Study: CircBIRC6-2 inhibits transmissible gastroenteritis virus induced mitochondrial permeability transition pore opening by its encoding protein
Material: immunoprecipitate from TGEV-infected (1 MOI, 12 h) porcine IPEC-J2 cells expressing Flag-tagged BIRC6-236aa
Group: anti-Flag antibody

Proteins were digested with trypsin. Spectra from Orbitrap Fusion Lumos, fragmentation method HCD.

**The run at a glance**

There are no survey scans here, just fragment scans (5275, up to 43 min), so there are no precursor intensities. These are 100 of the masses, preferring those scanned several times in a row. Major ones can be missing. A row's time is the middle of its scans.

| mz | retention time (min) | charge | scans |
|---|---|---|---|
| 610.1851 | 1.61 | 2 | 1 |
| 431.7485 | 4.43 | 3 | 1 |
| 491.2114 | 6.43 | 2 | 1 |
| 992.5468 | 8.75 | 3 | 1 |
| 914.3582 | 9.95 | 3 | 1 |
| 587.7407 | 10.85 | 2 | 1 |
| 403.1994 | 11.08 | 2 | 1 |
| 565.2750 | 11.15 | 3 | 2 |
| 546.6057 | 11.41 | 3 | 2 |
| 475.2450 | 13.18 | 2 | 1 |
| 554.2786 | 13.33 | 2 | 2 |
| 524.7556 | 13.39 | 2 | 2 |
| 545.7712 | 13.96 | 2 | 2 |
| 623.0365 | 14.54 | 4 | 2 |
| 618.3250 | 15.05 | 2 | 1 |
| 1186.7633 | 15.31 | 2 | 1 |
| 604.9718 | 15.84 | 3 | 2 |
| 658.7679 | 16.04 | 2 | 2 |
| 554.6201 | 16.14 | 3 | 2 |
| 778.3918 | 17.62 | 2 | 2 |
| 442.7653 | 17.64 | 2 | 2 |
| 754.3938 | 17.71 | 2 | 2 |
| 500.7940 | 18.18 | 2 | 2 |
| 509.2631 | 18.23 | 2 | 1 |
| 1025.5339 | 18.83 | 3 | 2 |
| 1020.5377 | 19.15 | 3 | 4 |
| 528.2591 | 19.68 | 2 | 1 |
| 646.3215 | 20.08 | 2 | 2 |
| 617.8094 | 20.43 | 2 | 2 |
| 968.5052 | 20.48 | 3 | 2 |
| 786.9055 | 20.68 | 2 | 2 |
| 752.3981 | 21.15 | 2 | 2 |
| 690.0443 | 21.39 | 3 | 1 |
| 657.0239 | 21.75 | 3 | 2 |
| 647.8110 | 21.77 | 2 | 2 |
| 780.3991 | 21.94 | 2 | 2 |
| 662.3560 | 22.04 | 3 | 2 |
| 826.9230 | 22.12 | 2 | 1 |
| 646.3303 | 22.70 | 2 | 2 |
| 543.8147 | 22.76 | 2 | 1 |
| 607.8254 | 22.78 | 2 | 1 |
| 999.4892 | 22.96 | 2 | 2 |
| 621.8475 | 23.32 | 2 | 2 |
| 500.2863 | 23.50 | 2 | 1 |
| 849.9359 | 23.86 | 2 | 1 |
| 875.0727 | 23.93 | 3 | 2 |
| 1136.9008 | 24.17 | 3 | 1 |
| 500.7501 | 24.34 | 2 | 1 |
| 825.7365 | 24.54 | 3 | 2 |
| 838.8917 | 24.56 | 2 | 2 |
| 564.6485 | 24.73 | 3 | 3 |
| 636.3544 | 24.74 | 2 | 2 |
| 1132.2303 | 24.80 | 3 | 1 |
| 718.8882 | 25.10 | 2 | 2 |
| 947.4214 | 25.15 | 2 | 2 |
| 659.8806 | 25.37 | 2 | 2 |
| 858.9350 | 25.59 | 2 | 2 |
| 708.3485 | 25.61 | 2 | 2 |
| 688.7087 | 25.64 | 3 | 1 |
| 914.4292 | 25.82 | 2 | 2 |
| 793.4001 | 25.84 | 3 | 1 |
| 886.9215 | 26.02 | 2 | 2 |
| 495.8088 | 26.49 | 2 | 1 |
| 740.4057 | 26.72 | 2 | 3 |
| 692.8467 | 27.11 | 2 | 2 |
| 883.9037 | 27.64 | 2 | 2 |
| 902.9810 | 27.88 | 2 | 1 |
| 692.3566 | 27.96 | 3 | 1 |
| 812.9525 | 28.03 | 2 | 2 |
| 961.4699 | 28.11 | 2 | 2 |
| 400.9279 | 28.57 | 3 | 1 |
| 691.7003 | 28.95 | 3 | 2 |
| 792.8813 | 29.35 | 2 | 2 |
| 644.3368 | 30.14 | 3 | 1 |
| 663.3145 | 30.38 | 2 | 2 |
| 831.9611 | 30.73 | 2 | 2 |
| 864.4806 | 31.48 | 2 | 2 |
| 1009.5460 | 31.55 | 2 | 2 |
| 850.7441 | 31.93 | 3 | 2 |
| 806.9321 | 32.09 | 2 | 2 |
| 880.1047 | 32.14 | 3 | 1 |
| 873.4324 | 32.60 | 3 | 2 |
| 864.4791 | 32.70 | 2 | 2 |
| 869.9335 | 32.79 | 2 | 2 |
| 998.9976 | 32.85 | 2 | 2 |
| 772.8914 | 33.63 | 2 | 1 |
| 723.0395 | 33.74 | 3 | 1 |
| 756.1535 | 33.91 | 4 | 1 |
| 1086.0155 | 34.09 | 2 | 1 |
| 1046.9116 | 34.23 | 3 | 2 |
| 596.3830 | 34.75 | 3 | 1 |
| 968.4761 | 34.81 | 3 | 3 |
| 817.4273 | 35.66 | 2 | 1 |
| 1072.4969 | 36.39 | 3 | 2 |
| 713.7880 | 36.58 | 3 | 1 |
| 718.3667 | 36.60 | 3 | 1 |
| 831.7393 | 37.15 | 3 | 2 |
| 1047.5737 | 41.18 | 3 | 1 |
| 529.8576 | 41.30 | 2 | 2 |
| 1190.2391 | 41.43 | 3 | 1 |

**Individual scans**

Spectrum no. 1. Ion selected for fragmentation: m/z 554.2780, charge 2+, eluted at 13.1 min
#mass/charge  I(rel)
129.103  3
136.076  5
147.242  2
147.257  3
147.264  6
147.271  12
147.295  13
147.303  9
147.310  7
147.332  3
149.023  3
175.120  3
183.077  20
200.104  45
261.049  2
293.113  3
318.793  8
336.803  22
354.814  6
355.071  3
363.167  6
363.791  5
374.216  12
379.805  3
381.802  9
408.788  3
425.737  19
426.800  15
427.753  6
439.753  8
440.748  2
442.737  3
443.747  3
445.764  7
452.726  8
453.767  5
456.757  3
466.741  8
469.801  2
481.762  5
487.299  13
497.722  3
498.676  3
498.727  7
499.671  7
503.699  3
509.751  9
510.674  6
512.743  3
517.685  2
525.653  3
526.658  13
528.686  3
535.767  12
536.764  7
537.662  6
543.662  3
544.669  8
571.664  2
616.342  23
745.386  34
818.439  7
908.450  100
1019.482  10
Peak annotations:
175.120,y1 +R
374.216,y3 +AQ
487.299,y4 +I
616.342,y5 +E
745.386,y6 +E
908.450,y7 +Y
200.104,b2 +AQ
363.167,b3 +Y
1019.482,y8-NH3
509.751,y8-H2O++
183.077,b2-NH3
293.113,internal YE
136.076,immonium Y
What it could be:
1. AQYEEIAQR (confidence 99%)

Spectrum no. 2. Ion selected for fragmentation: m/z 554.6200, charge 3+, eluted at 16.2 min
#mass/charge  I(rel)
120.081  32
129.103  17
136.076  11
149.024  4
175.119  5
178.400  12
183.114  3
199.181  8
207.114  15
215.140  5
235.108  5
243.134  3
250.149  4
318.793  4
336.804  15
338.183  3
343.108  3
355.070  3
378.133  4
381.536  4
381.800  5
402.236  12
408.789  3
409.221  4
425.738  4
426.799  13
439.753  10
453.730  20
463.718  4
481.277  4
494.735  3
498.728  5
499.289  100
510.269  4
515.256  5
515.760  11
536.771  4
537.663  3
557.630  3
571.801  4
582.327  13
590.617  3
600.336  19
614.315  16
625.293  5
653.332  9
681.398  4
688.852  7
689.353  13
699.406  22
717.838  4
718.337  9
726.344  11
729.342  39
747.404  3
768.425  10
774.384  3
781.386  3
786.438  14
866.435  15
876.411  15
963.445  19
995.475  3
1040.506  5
Peak annotations:
402.236,y4
614.315,y6 +DP
729.342,y7 +D
876.411,y8 +F
963.445,y9 +S
499.289,b5
250.149,b5++
600.336,b6 +T
699.406,b7 +V
786.438,b8 +S
129.103,y1-H2O
481.277,b5-H2O
582.327,b6-H2O
681.398,b7-H2O
768.425,b8-H2O
515.760,b10-H2O++
207.114,internal SF-CO
235.108,internal SF
378.133,internal FDD
120.081,immonium F
What it could be:
1. LKGEATVSFDDPPSAK (confidence 90%)

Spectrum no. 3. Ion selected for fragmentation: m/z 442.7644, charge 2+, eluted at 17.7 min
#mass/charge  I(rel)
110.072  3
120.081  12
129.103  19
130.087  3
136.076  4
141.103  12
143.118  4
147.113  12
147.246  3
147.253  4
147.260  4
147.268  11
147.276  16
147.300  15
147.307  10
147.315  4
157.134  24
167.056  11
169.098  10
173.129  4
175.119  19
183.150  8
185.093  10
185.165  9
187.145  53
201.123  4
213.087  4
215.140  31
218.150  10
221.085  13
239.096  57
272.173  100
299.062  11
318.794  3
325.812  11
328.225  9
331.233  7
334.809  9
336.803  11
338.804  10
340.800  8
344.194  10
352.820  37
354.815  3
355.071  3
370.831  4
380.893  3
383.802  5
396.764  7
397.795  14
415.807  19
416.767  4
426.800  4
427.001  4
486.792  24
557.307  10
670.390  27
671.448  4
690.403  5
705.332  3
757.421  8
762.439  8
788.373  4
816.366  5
Peak annotations:
175.119,y1 +R
272.173,y2 +P
557.307,y5 +VAD
670.390,y6 +L
215.140,b2 +TL
328.225,b3 +L
187.145,a2
What it could be:
1. TLLVADPR (confidence 90%)

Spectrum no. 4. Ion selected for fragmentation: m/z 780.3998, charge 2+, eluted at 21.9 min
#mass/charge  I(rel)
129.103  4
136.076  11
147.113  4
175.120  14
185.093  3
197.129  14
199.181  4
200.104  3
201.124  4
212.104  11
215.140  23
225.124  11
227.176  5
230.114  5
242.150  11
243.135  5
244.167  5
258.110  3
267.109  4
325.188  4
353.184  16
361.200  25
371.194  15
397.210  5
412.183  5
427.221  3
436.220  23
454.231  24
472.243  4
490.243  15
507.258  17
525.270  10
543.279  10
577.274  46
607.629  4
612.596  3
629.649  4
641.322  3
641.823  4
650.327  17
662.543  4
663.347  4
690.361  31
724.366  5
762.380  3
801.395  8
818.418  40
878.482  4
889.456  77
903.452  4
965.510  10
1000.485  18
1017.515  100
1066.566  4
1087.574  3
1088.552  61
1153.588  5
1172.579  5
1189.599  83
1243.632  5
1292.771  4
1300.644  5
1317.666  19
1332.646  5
Peak annotations:
175.120,y1 +R
361.200,y2 +W
490.243,y3 +E
577.274,y4 +S
690.361,y5 +L
818.418,y6 +Q
889.456,y7 +A
1017.515,y8 +Q
1088.552,y9 +A
1189.599,y10 +T
1317.666,y11 +Q
243.135,b2 +EL
371.194,b3 +Q
472.243,b4 +T
543.279,b5 +A
801.395,y6-NH3
1000.485,y8-NH3
1172.579,y10-NH3
1300.644,y11-NH3
650.327,y11-H2O++
225.124,b2-H2O
353.184,b3-H2O
454.231,b4-H2O
525.270,b5-H2O
724.366,b7-H2O
965.510,b9-H2O
215.140,a2
200.104,internal AQ
201.124,internal LS
212.104,internal QT-H2O
230.114,internal QT
242.150,internal LQ
What it could be:
1. ELQTAQAQLSEWR (confidence 99%)

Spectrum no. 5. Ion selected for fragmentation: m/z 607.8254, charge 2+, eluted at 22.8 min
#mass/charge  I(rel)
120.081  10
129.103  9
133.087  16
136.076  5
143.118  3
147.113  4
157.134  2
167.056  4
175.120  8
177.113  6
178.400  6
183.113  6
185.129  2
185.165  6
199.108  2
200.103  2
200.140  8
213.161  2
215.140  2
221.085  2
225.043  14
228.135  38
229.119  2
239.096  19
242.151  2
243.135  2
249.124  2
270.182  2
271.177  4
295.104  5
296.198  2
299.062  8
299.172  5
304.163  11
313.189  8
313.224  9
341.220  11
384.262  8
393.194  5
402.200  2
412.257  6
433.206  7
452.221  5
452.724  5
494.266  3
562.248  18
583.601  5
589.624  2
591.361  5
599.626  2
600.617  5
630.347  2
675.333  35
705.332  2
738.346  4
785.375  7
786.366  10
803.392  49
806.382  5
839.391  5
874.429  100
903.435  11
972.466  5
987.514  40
Peak annotations:
175.120,y1 +R
304.163,y2 +E
433.206,y3 +E
562.248,y4 +E
675.333,y5 +L
803.392,y6 +Q
402.200,y6++
874.429,y7 +A
987.514,y8 +L
494.266,y8++
228.135,b3 +AGV
341.220,b4 +L
412.257,b5 +A
785.375,y6-H2O
786.366,y6-NH3
393.194,y6-H2O++
200.140,a3
313.224,a4
384.262,a5
157.134,internal LA-CO
185.129,internal LA
185.165,internal VL-CO
200.103,internal AQ
213.161,internal VL
215.140,internal LE-CO
242.151,internal QL
243.135,internal LE
270.182,internal GVL
313.189,internal LAQ
What it could be:
1. AGVLAQLEEER (confidence 99%)

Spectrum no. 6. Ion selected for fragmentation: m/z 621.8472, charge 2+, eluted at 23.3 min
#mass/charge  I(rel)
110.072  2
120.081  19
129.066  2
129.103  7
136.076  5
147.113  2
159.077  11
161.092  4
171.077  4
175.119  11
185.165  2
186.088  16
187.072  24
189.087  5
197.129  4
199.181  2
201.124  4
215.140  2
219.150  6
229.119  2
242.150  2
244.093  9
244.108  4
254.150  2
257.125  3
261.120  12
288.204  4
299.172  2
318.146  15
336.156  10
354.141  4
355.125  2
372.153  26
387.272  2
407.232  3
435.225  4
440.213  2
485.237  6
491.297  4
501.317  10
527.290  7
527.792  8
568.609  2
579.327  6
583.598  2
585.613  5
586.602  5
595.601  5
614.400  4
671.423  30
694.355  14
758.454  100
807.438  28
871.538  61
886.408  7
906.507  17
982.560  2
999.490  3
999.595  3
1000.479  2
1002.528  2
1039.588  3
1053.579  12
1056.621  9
Peak annotations:
175.119,y1 +R
288.204,y2 +L
387.272,y3 +V
501.317,y4 +N
614.400,y5 +L
671.423,y6 +G
758.454,y7 +S
871.538,y8 +I
999.595,y9 +Q
1056.621,y10 +G
187.072,b2 +DA
244.093,b3 +G
372.153,b4 +Q
485.237,b5 +I
491.297,y9-H2O++
1039.588,y10-NH3
354.141,b4-H2O
355.125,b4-NH3
159.077,a2
129.066,internal AG
186.088,internal GQ
201.124,internal IS
242.150,internal QI
257.125,internal AGQ
299.172,internal GQI
What it could be:
1. DAGQISGLNVLR (confidence 99%)

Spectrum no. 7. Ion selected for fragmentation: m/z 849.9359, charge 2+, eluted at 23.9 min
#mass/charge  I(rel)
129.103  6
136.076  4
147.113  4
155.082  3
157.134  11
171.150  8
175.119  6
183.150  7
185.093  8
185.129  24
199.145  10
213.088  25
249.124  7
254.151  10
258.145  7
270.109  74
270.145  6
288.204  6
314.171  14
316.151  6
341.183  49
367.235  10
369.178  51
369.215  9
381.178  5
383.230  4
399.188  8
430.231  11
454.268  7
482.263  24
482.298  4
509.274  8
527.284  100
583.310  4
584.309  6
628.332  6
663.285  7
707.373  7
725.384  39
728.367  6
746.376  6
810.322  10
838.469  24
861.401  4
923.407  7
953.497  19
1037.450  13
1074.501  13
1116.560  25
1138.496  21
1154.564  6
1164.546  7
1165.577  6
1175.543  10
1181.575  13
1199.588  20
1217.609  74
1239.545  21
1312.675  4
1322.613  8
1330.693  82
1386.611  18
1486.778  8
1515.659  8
Peak annotations:
147.113,y1 +K
430.231,y4 +PGE
527.284,y5 +P
628.332,y6 +T
725.384,y7 +P
838.469,y8 +L
953.497,y9 +D
1116.560,y10 +Y
1217.609,y11 +T
1330.693,y12 +I
1486.778,y14 +GV
213.088,b2 +DP
270.109,b3 +G
369.178,b4 +V
482.263,b5 +I
583.310,b6 +T
746.376,b7 +Y
861.401,b8 +D
129.103,y1-H2O
258.145,y2-H2O
316.151,y3-NH3
509.274,y5-H2O
707.373,y7-H2O
1199.588,y11-H2O
1312.675,y12-H2O
728.367,b7-H2O
185.093,a2
341.183,a4
454.268,a5
155.082,internal PG
254.151,internal PGV
367.235,internal PGVI
381.178,internal PPGE
136.076,immonium Y
What it could be:
1. DPGVITYDLPTPPGEK (confidence 99%)
Another precursor seems to contribute: IAEFTTNLM[Oxidation]EEEEK (2+, m/z 850.39): b2 185.129, b3 314.171, y5 663.285, y6 810.322, y7 923.407, y8 1037.450, y9 1138.496, y10 1239.545, y11 1386.611, y12 1515.659

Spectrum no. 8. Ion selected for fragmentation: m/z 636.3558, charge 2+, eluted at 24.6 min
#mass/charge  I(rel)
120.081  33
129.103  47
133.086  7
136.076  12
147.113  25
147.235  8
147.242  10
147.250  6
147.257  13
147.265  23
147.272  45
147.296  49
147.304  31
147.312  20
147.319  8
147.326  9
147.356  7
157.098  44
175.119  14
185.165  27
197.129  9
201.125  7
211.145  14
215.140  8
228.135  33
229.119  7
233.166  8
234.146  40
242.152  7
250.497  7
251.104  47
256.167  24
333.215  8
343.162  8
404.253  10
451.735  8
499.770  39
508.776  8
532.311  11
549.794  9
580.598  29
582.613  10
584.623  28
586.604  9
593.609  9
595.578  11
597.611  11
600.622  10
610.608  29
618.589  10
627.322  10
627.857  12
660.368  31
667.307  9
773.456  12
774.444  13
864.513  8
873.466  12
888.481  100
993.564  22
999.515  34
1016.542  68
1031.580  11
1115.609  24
Peak annotations:
147.113,y1 +K
234.146,y2 +S
333.215,y3 +V
404.253,y4 +A
532.311,y5 +Q
660.368,y6 +Q
773.456,y7 +L
888.481,y8 +D
1016.542,y9 +Q
508.776,y9++
1115.609,y10 +V
157.098,b2 +GV
256.167,b3 +V
999.515,y9-NH3
499.770,y9-H2O++
549.794,y10-NH3++
129.103,a2
201.125,internal DL-CO
228.135,internal VQ
229.119,internal DL
242.152,internal LQ
343.162,internal VQD
What it could be:
1. GVVQDLQQAVSK (confidence 99%)

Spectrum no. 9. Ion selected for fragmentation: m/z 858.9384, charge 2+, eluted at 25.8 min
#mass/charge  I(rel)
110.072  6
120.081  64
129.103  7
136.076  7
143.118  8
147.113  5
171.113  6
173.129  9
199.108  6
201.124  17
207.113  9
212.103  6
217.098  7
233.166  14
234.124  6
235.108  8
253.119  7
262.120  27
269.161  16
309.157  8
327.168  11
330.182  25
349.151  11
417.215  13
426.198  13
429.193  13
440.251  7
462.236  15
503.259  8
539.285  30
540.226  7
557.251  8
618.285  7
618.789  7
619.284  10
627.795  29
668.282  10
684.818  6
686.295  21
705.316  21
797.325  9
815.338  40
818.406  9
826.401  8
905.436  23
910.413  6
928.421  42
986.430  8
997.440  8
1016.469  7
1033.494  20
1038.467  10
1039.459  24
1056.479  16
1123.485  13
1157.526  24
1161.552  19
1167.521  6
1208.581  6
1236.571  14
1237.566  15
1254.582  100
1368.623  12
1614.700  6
Peak annotations:
503.259,y4
618.285,y5 +D
705.316,y6 +S
818.406,y7 +I
905.436,y8 +S
1033.494,y9 +Q
1161.552,y10 +Q
1016.469,y9-NH3
426.198,b4-NH3
539.285,b5-NH3
What it could be:
1. QISNLQQSISDAEQR (confidence 99%)

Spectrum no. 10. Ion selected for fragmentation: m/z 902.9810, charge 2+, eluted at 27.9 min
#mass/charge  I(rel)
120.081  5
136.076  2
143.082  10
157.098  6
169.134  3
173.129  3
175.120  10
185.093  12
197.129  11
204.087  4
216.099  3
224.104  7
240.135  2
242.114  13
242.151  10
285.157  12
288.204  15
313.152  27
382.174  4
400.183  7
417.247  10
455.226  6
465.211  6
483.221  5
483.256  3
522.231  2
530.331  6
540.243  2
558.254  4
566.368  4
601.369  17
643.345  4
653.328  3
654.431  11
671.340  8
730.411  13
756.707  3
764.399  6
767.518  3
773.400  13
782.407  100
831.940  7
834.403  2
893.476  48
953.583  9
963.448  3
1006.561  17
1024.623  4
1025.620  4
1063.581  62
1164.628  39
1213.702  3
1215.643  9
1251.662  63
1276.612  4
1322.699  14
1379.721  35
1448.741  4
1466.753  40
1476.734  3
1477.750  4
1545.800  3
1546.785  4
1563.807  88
Peak annotations:
175.120,y1 +R
288.204,y2 +L
417.247,y3 +E
530.331,y4 +L
601.369,y5 +A
730.411,y6 +E
893.476,y7 +Y
1006.561,y8 +I
1063.581,y9 +G
1164.628,y10 +T
1251.662,y11 +S
1322.699,y12 +A
1379.721,y13 +G
1466.753,y14 +S
1563.807,y15 +P
782.407,y15++
831.940,y16++ +V
143.082,b2 +AA
242.151,b3 +V
483.256,b6 +PSG
1448.741,y14-H2O
1545.800,y15-H2O
1546.785,y15-NH3
773.400,y15-H2O++
157.098,internal PS-CO
169.134,internal VP-CO
185.093,internal PS
197.129,internal VP
216.099,internal SGA
224.104,internal PSG-H2O
242.114,internal PSG
313.152,internal PSGA
400.183,internal PSGAS
136.076,immonium Y
What it could be:
1. AAVPSGASTGIYEALELR (confidence 99%)
Another precursor seems to contribute: KTFSHELSDFGLESTAGEIPVVAIR (3+, m/z 901.80): y6 654.431, y7 767.518, y9 953.583, y10 1024.623

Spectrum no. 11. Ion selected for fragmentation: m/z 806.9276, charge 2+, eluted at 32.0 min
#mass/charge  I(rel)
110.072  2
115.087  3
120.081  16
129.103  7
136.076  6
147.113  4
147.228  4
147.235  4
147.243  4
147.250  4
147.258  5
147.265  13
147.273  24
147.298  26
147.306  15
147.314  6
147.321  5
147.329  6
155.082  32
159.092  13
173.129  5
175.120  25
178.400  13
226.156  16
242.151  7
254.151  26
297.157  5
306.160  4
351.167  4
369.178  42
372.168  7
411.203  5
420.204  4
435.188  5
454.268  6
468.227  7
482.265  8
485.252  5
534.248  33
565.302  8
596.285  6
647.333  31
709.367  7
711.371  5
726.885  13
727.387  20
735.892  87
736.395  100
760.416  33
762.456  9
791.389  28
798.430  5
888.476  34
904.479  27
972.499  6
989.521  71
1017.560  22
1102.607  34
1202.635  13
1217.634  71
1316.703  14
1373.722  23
Peak annotations:
175.120,y1 +R
791.389,y6
904.479,y7 +I
1017.560,y8 +L
1202.635,y10 +GQ
411.203,b3 +[Gln->pyro-Glu]-QLW
468.227,b4 +G
596.285,b5 +Q
709.367,b6 +L
159.092,immonium W
What it could be:
1. [Gln->pyro-Glu]-QLWGQLIEETEKR (confidence 90%)

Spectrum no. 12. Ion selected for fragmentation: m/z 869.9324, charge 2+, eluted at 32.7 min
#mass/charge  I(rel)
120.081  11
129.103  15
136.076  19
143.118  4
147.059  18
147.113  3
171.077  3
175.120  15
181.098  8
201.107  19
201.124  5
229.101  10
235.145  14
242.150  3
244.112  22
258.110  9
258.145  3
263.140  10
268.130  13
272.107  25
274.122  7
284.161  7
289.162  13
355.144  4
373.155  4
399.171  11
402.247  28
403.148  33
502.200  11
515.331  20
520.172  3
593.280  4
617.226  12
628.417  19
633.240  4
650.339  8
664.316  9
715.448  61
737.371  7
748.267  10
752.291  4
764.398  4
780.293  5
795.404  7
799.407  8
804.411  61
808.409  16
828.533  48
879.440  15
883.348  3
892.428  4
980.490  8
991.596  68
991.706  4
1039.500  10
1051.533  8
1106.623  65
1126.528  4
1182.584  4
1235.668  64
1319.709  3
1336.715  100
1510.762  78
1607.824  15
Peak annotations:
175.120,y1 +R
289.162,y2 +N
402.247,y3 +L
515.331,y4 +I
628.417,y5 +L
715.448,y6 +S
828.533,y7 +L
991.596,y8 +Y
1106.623,y9 +D
1235.668,y10 +E
1336.715,y11 +T
1510.762,y12 +C[Propionamide]
1607.824,y13 +P
804.411,y13++
229.101,b2 +MP
403.148,b3 +C[Propionamide]
633.240,b5 +TE
748.267,b6 +D
795.404,y13-H2O++
201.107,a2
201.124,internal LS
244.112,internal PC[Propionamide]-CO
272.107,internal PC[Propionamide]
355.144,internal PC[Propionamide]T-H2O
373.155,internal PC[Propionamide]T
502.200,internal PC[Propionamide]TE
520.172,internal C[Propionamide]TED
617.226,internal PC[Propionamide]TED
780.293,internal PC[Propionamide]TEDY
136.076,immonium Y
What it could be:
1. MPC[Propionamide]TEDYLSLILNR (confidence 90%)

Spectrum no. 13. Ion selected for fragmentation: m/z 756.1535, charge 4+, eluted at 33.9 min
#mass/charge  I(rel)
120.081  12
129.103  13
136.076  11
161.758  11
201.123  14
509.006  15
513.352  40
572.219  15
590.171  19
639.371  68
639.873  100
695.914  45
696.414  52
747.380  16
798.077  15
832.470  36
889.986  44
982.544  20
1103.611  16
Peak annotations:
513.352,y4
639.371,y11++
695.914,y12++ +L
832.470,y14++ +C[Carbamidomethyl]I
889.986,y15++ +D
639.873,y11++ isotope
696.414,y12++ isotope
What it could be:
1. DGNASGTTLLEALDC[Carbamidomethyl]ILPPTRPTDKPLR (confidence 60%)

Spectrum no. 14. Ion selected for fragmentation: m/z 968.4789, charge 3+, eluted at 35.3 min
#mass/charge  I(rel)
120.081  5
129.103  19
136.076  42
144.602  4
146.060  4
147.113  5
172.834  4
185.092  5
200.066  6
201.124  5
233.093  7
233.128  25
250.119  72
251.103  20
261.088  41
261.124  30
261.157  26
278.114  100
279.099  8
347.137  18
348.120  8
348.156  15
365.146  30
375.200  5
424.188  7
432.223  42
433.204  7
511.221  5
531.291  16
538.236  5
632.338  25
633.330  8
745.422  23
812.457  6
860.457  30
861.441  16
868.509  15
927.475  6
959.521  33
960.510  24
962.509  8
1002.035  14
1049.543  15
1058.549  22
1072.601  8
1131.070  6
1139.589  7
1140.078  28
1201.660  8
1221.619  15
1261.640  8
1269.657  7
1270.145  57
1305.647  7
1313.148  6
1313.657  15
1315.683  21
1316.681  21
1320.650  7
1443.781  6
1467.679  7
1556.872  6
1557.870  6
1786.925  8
Peak annotations:
147.113,y1 +K
261.157,y2 +N
375.200,y3 +N
432.223,y4 +G
531.291,y5 +V
632.338,y6 +T
745.422,y7 +L
860.457,y8 +D
959.521,y9 +V
1072.601,y10 +I
1315.683,y12 +DQ
1443.781,y13 +K
1556.872,y14 +L
1786.925,y16 +DD
1058.549,y19++ +N[Deamidated]TI
1140.078,y20++ +Y
1221.619,y21++ +Y
1270.145,y22++ +P
1313.657,y23++ +S
278.114,b2 +NY
365.146,b3 +S
129.103,y1-H2O
1049.543,y19-H2O++
1131.070,y20-H2O++
1261.640,y22-NH3++
261.088,b2-NH3
347.137,b3-H2O
348.120,b3-NH3
250.119,a2
185.092,internal SP
201.124,internal TV
233.093,internal YS-H2O
233.128,internal PY-CO
251.103,internal YS
261.124,internal PY
279.099,internal YN[Deamidated]
348.156,internal YSP
424.188,internal PYY
511.221,internal YSPY
136.076,immonium Y
1316.681,y12 isotope
1557.870,y14 isotope
What it could be:
1. NYSPYYN[Deamidated]TIDDLKDQIVDLTVGNNK (confidence 95%)

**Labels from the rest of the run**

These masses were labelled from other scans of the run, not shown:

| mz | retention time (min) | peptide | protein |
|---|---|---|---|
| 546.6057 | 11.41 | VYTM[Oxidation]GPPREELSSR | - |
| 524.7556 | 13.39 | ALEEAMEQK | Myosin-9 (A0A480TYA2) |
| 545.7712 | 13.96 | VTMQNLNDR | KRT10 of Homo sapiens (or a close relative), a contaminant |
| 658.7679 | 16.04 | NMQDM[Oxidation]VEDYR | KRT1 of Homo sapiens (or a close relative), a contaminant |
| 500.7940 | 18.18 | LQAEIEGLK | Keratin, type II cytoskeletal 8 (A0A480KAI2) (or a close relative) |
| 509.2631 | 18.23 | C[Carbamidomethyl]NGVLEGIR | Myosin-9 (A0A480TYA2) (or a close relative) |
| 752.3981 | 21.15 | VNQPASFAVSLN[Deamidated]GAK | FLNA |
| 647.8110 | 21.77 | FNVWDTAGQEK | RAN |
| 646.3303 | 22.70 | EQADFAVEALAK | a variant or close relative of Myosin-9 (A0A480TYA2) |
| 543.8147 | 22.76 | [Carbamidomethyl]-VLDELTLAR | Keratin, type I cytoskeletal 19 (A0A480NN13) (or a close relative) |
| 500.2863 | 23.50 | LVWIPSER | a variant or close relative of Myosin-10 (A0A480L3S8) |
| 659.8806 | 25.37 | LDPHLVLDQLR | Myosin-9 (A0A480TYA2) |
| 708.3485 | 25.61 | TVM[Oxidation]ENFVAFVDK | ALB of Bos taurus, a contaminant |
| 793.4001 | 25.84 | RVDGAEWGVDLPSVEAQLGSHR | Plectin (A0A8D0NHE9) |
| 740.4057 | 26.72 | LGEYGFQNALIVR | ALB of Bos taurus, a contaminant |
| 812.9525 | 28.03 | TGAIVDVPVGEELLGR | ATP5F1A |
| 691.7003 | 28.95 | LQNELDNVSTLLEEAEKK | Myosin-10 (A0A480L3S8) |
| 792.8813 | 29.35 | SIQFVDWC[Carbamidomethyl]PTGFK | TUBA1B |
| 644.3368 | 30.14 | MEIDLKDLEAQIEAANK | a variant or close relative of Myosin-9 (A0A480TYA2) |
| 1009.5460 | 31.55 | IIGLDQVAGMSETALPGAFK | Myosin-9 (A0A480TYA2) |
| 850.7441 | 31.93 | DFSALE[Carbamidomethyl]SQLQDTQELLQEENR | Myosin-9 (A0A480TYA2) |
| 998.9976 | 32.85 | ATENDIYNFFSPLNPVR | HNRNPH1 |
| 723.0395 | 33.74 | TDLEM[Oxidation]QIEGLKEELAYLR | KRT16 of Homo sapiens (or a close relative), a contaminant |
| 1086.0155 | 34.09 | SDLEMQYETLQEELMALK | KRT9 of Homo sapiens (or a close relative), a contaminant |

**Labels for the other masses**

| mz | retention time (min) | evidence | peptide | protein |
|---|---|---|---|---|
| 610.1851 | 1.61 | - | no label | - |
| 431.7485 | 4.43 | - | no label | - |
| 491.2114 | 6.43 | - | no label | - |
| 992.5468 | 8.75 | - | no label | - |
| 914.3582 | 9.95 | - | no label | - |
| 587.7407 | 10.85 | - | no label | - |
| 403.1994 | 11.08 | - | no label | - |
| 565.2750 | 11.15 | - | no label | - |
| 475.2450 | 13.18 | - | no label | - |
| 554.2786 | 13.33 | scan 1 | AQYEEIAQR | KRT2 of Homo sapiens (or a close relative), a contaminant |
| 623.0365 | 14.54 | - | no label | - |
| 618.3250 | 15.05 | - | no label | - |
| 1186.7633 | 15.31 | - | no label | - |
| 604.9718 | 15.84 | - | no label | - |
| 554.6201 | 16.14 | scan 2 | LKGEATVSFDDPPSAK | RNA-binding protein FUS (A0A8D1BFN1) |
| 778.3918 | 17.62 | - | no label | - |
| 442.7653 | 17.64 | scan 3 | TLLVADPR | RPS16 |
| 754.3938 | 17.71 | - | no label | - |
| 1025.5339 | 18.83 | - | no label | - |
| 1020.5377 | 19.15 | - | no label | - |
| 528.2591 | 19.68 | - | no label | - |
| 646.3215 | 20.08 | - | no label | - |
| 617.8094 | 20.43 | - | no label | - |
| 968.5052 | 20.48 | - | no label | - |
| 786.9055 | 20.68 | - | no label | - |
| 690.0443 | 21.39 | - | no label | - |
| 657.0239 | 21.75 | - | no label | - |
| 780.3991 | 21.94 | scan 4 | ELQTAQAQLSEWR | Myosin-9 (A0A480TAH1) |
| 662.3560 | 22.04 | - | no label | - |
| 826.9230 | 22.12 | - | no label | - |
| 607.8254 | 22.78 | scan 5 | AGVLAQLEEER | a variant or close relative of Myosin-9 (A0A480TYA2) |
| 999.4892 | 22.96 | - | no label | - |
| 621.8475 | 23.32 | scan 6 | DAGQISGLNVLR | HSPA9 |
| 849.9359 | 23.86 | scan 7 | DPGVITYDLPTPPGEK | Valine--tRNA ligase (A0A4X1VD20) |
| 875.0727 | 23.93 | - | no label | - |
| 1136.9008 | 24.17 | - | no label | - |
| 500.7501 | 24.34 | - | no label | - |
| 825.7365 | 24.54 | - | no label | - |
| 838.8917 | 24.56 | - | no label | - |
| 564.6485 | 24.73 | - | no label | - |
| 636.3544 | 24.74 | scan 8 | GVVQDLQQAVSK | Elongation factor 1-delta (A0A8D0PIV5) |
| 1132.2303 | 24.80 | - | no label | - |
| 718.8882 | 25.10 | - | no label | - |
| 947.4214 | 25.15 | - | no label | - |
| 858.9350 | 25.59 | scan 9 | QISNLQQSISDAEQR | KRT1 of Homo sapiens (or a close relative), a contaminant |
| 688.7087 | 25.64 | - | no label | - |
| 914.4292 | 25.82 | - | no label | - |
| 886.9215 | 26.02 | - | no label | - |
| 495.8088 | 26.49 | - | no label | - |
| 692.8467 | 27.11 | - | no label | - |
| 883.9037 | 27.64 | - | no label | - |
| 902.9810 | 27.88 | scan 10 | AAVPSGASTGIYEALELR | ENO1 |
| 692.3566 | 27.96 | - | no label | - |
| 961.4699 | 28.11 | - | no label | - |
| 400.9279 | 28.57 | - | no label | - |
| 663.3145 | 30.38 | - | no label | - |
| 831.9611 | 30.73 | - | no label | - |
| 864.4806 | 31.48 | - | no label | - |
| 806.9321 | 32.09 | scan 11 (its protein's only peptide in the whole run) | [Gln->pyro-Glu]-QLWGQLIEETEKR | Spectrin beta chain (A0A480YNX2) (rests on one peptide) |
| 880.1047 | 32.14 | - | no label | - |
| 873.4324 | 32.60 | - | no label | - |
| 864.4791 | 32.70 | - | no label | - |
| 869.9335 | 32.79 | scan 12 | MPC[Propionamide]TEDYLSLILNR | ALB of Bos taurus, a contaminant |
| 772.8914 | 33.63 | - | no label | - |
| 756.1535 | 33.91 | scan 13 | DGNASGTTLLEALDC[Carbamidomethyl]ILPPTRPTDKPLR (uncertain) | EEF1A, if the peptide is right |
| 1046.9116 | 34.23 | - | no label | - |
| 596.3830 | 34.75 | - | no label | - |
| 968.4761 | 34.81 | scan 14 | NYSPYYN[Deamidated]TIDDLKDQIVDLTVGNNK | KRT9 of Homo sapiens (or a close relative), a contaminant |
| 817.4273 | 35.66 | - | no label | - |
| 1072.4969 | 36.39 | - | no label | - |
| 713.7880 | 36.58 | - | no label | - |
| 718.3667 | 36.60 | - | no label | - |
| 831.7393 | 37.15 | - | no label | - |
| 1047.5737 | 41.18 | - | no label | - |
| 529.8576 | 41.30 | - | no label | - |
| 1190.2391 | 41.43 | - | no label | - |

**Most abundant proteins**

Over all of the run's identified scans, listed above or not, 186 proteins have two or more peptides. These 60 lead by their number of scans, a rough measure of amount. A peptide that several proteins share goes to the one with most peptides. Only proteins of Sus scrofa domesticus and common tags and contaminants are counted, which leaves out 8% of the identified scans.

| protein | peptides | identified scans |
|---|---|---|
| Myosin-9 (A0A480TYA2) | 143 | 237 |
| Keratin, type II cytoskeletal 1 (KRT1, P04264, Homo sapiens), a common contaminant | 41 | 111 |
| Keratin, type I cytoskeletal 9 (KRT9, P35527, Homo sapiens), a common contaminant | 33 | 72 |
| Keratin, type I cytoskeletal 10 (KRT10, P13645, Homo sapiens), a common contaminant | 34 | 68 |
| Albumin (ALB, P02769, Bos taurus), a common contaminant | 33 | 64 |
| Actin, cytoplasmic 1 (ACTB, Q6QAQ1) | 23 | 57 |
| Elongation factor 1-gamma (EEF1G, Q29387) | 25 | 50 |
| Keratin, type II cytoskeletal 2 epidermal (KRT2, P35908, Homo sapiens), a common contaminant | 22 | 45 |
| Plectin (A0A8D0NHE9) | 41 | 43 |
| Filamin-B isoform 2 (A0A480YXA1) | 29 | 29 |
| Filamin A, alpha (FLNA, A0A0B8RSX6) | 25 | 27 |
| Endoplasmic reticulum chaperone BIP (A0A4X1UFV5) | 20 | 25 |
| Endoplasmin (HSP90B1, Q29092) | 19 | 21 |
| Annexin A2 (ANXA2, P19620) | 15 | 20 |
| Elongation factor 1-delta (A0A8D0PIV5) | 12 | 19 |
| Elongation factor 1-alpha (EEF1A, Q0PY11) | 12 | 19 |
| AHNAK nucleoprotein (A0A4X1VKL9) | 16 | 17 |
| Keratin, type II cytoskeletal 5 (KRT5, P13647, Homo sapiens), a common contaminant | 12 | 16 |
| Myosin-10 (A0A480L3S8) | 13 | 15 |
| Nucleolin (A0A480E602) | 13 | 15 |
| ATP synthase F(1) complex subunit alpha, mitochondrial (ATP5F1A, P80021) | 12 | 15 |
| Elongation factor 1-beta (EEF1B, P29412) | 6 | 15 |
| Pyruvate kinase (PKM, A0A0B8S031) | 11 | 14 |
| Alpha-S1-casein (CSN1S1, P02662, Bos taurus), a common contaminant | 6 | 14 |
| Protein disulfide-isomerase (grp-58, E1CAJ5) | 13 | 13 |
| Myosin-9 (A0A480TAH1) | 12 | 13 |
| Keratin, type I cytoskeletal 14 (KRT14, P02533, Homo sapiens), a common contaminant | 11 | 13 |
| Tubulin alpha-1B chain (TUBA1B, Q2XVP4) | 10 | 13 |
| Cytoskeleton-associated protein 4 (A0A480YZR2) | 12 | 12 |
| Myosin-14 isoform 2 (A0A480TBN4) | 9 | 12 |
| Annexin A1 (ANXA1, P19619) | 8 | 12 |
| Alpha-actinin-1 (A0A8D0Z9E8) | 11 | 11 |
| 60 kDa heat shock protein, mitochondrial (F1SMZ7) | 11 | 11 |
| Valine--tRNA ligase (A0A4X1VD20) | 10 | 11 |
| Trypsin (P00761) | 6 | 11 |
| Heat shock protein HSP 90-alpha (HSP90AA1, O02705) | 9 | 10 |
| Immunoglobulin G-binding protein A (spa, P38507, Staphylococcus aureus), a common contaminant | 9 | 10 |
| Heat shock protein family A (Hsp70) member 8 (HSPA8, A0A286ZWK2) | 9 | 10 |
| Aspartate aminotransferase, mitochondrial (GOT2, P00506) | 7 | 10 |
| Keratin, type I cytoskeletal 16 (KRT16, P08779, Homo sapiens), a common contaminant | 8 | 9 |
| Glutamate dehydrogenase 1, mitochondrial (GLUD1, P42174) | 7 | 9 |
| Myoferlin (MYOF, A0A8D1DCJ4) | 8 | 8 |
| Glyceraldehyde-3-phosphate dehydrogenase (GAPDH, P00355) | 7 | 8 |
| RNA helicase (DDX17, A0A8D0V9F7) | 7 | 8 |
| Keratin, type II cytoskeletal 8 (A0A480KAI2) | 7 | 8 |
| Transitional endoplasmic reticulum ATPase (VCP, P03974) | 7 | 7 |
| Dolichyl-diphosphooligosaccharide--protein glycosyltransferase subunit 1 (RPN1, Q9GMB0) | 7 | 7 |
| Keratin, type II cytoskeletal 6A (KRT6A, P02538, Homo sapiens), a common contaminant | 7 | 7 |
| Cell division cycle and apoptosis regulator protein 1 (CCAR1, A0A0B8RTV6) | 7 | 7 |
| phosphopyruvate hydratase (ENO1, A0A0B8RSY9) | 7 | 7 |
| RRM domain-containing protein (A0A8D0NKF7) | 7 | 7 |
| Tyrosine 3-monooxygenase/tryptophan 5-monooxygenase activation protein zeta (YWHAZ, A0A8D0K004) | 7 | 7 |
| Clathrin heavy chain (CLTC, A0A8D1AA85) | 7 | 7 |
| Tubulin beta chain (TUBB, Q767L7) | 6 | 7 |
| Stress-70 protein, mitochondrial (HSPA9, A0A287ADJ2) | 6 | 7 |
| ATP synthase subunit beta (ATP5F1B, K7GLT8) | 6 | 7 |
| Coronin (CORO1C, A0A8D1BY18) | 6 | 7 |
| Myosin light chain 12A (MYL12A, F2Z5V6) | 6 | 7 |
| Keratin 18 (KRT18, A0A4X1WBK2) | 6 | 7 |
| Ezrin (A0A480UUL9) | 5 | 7 |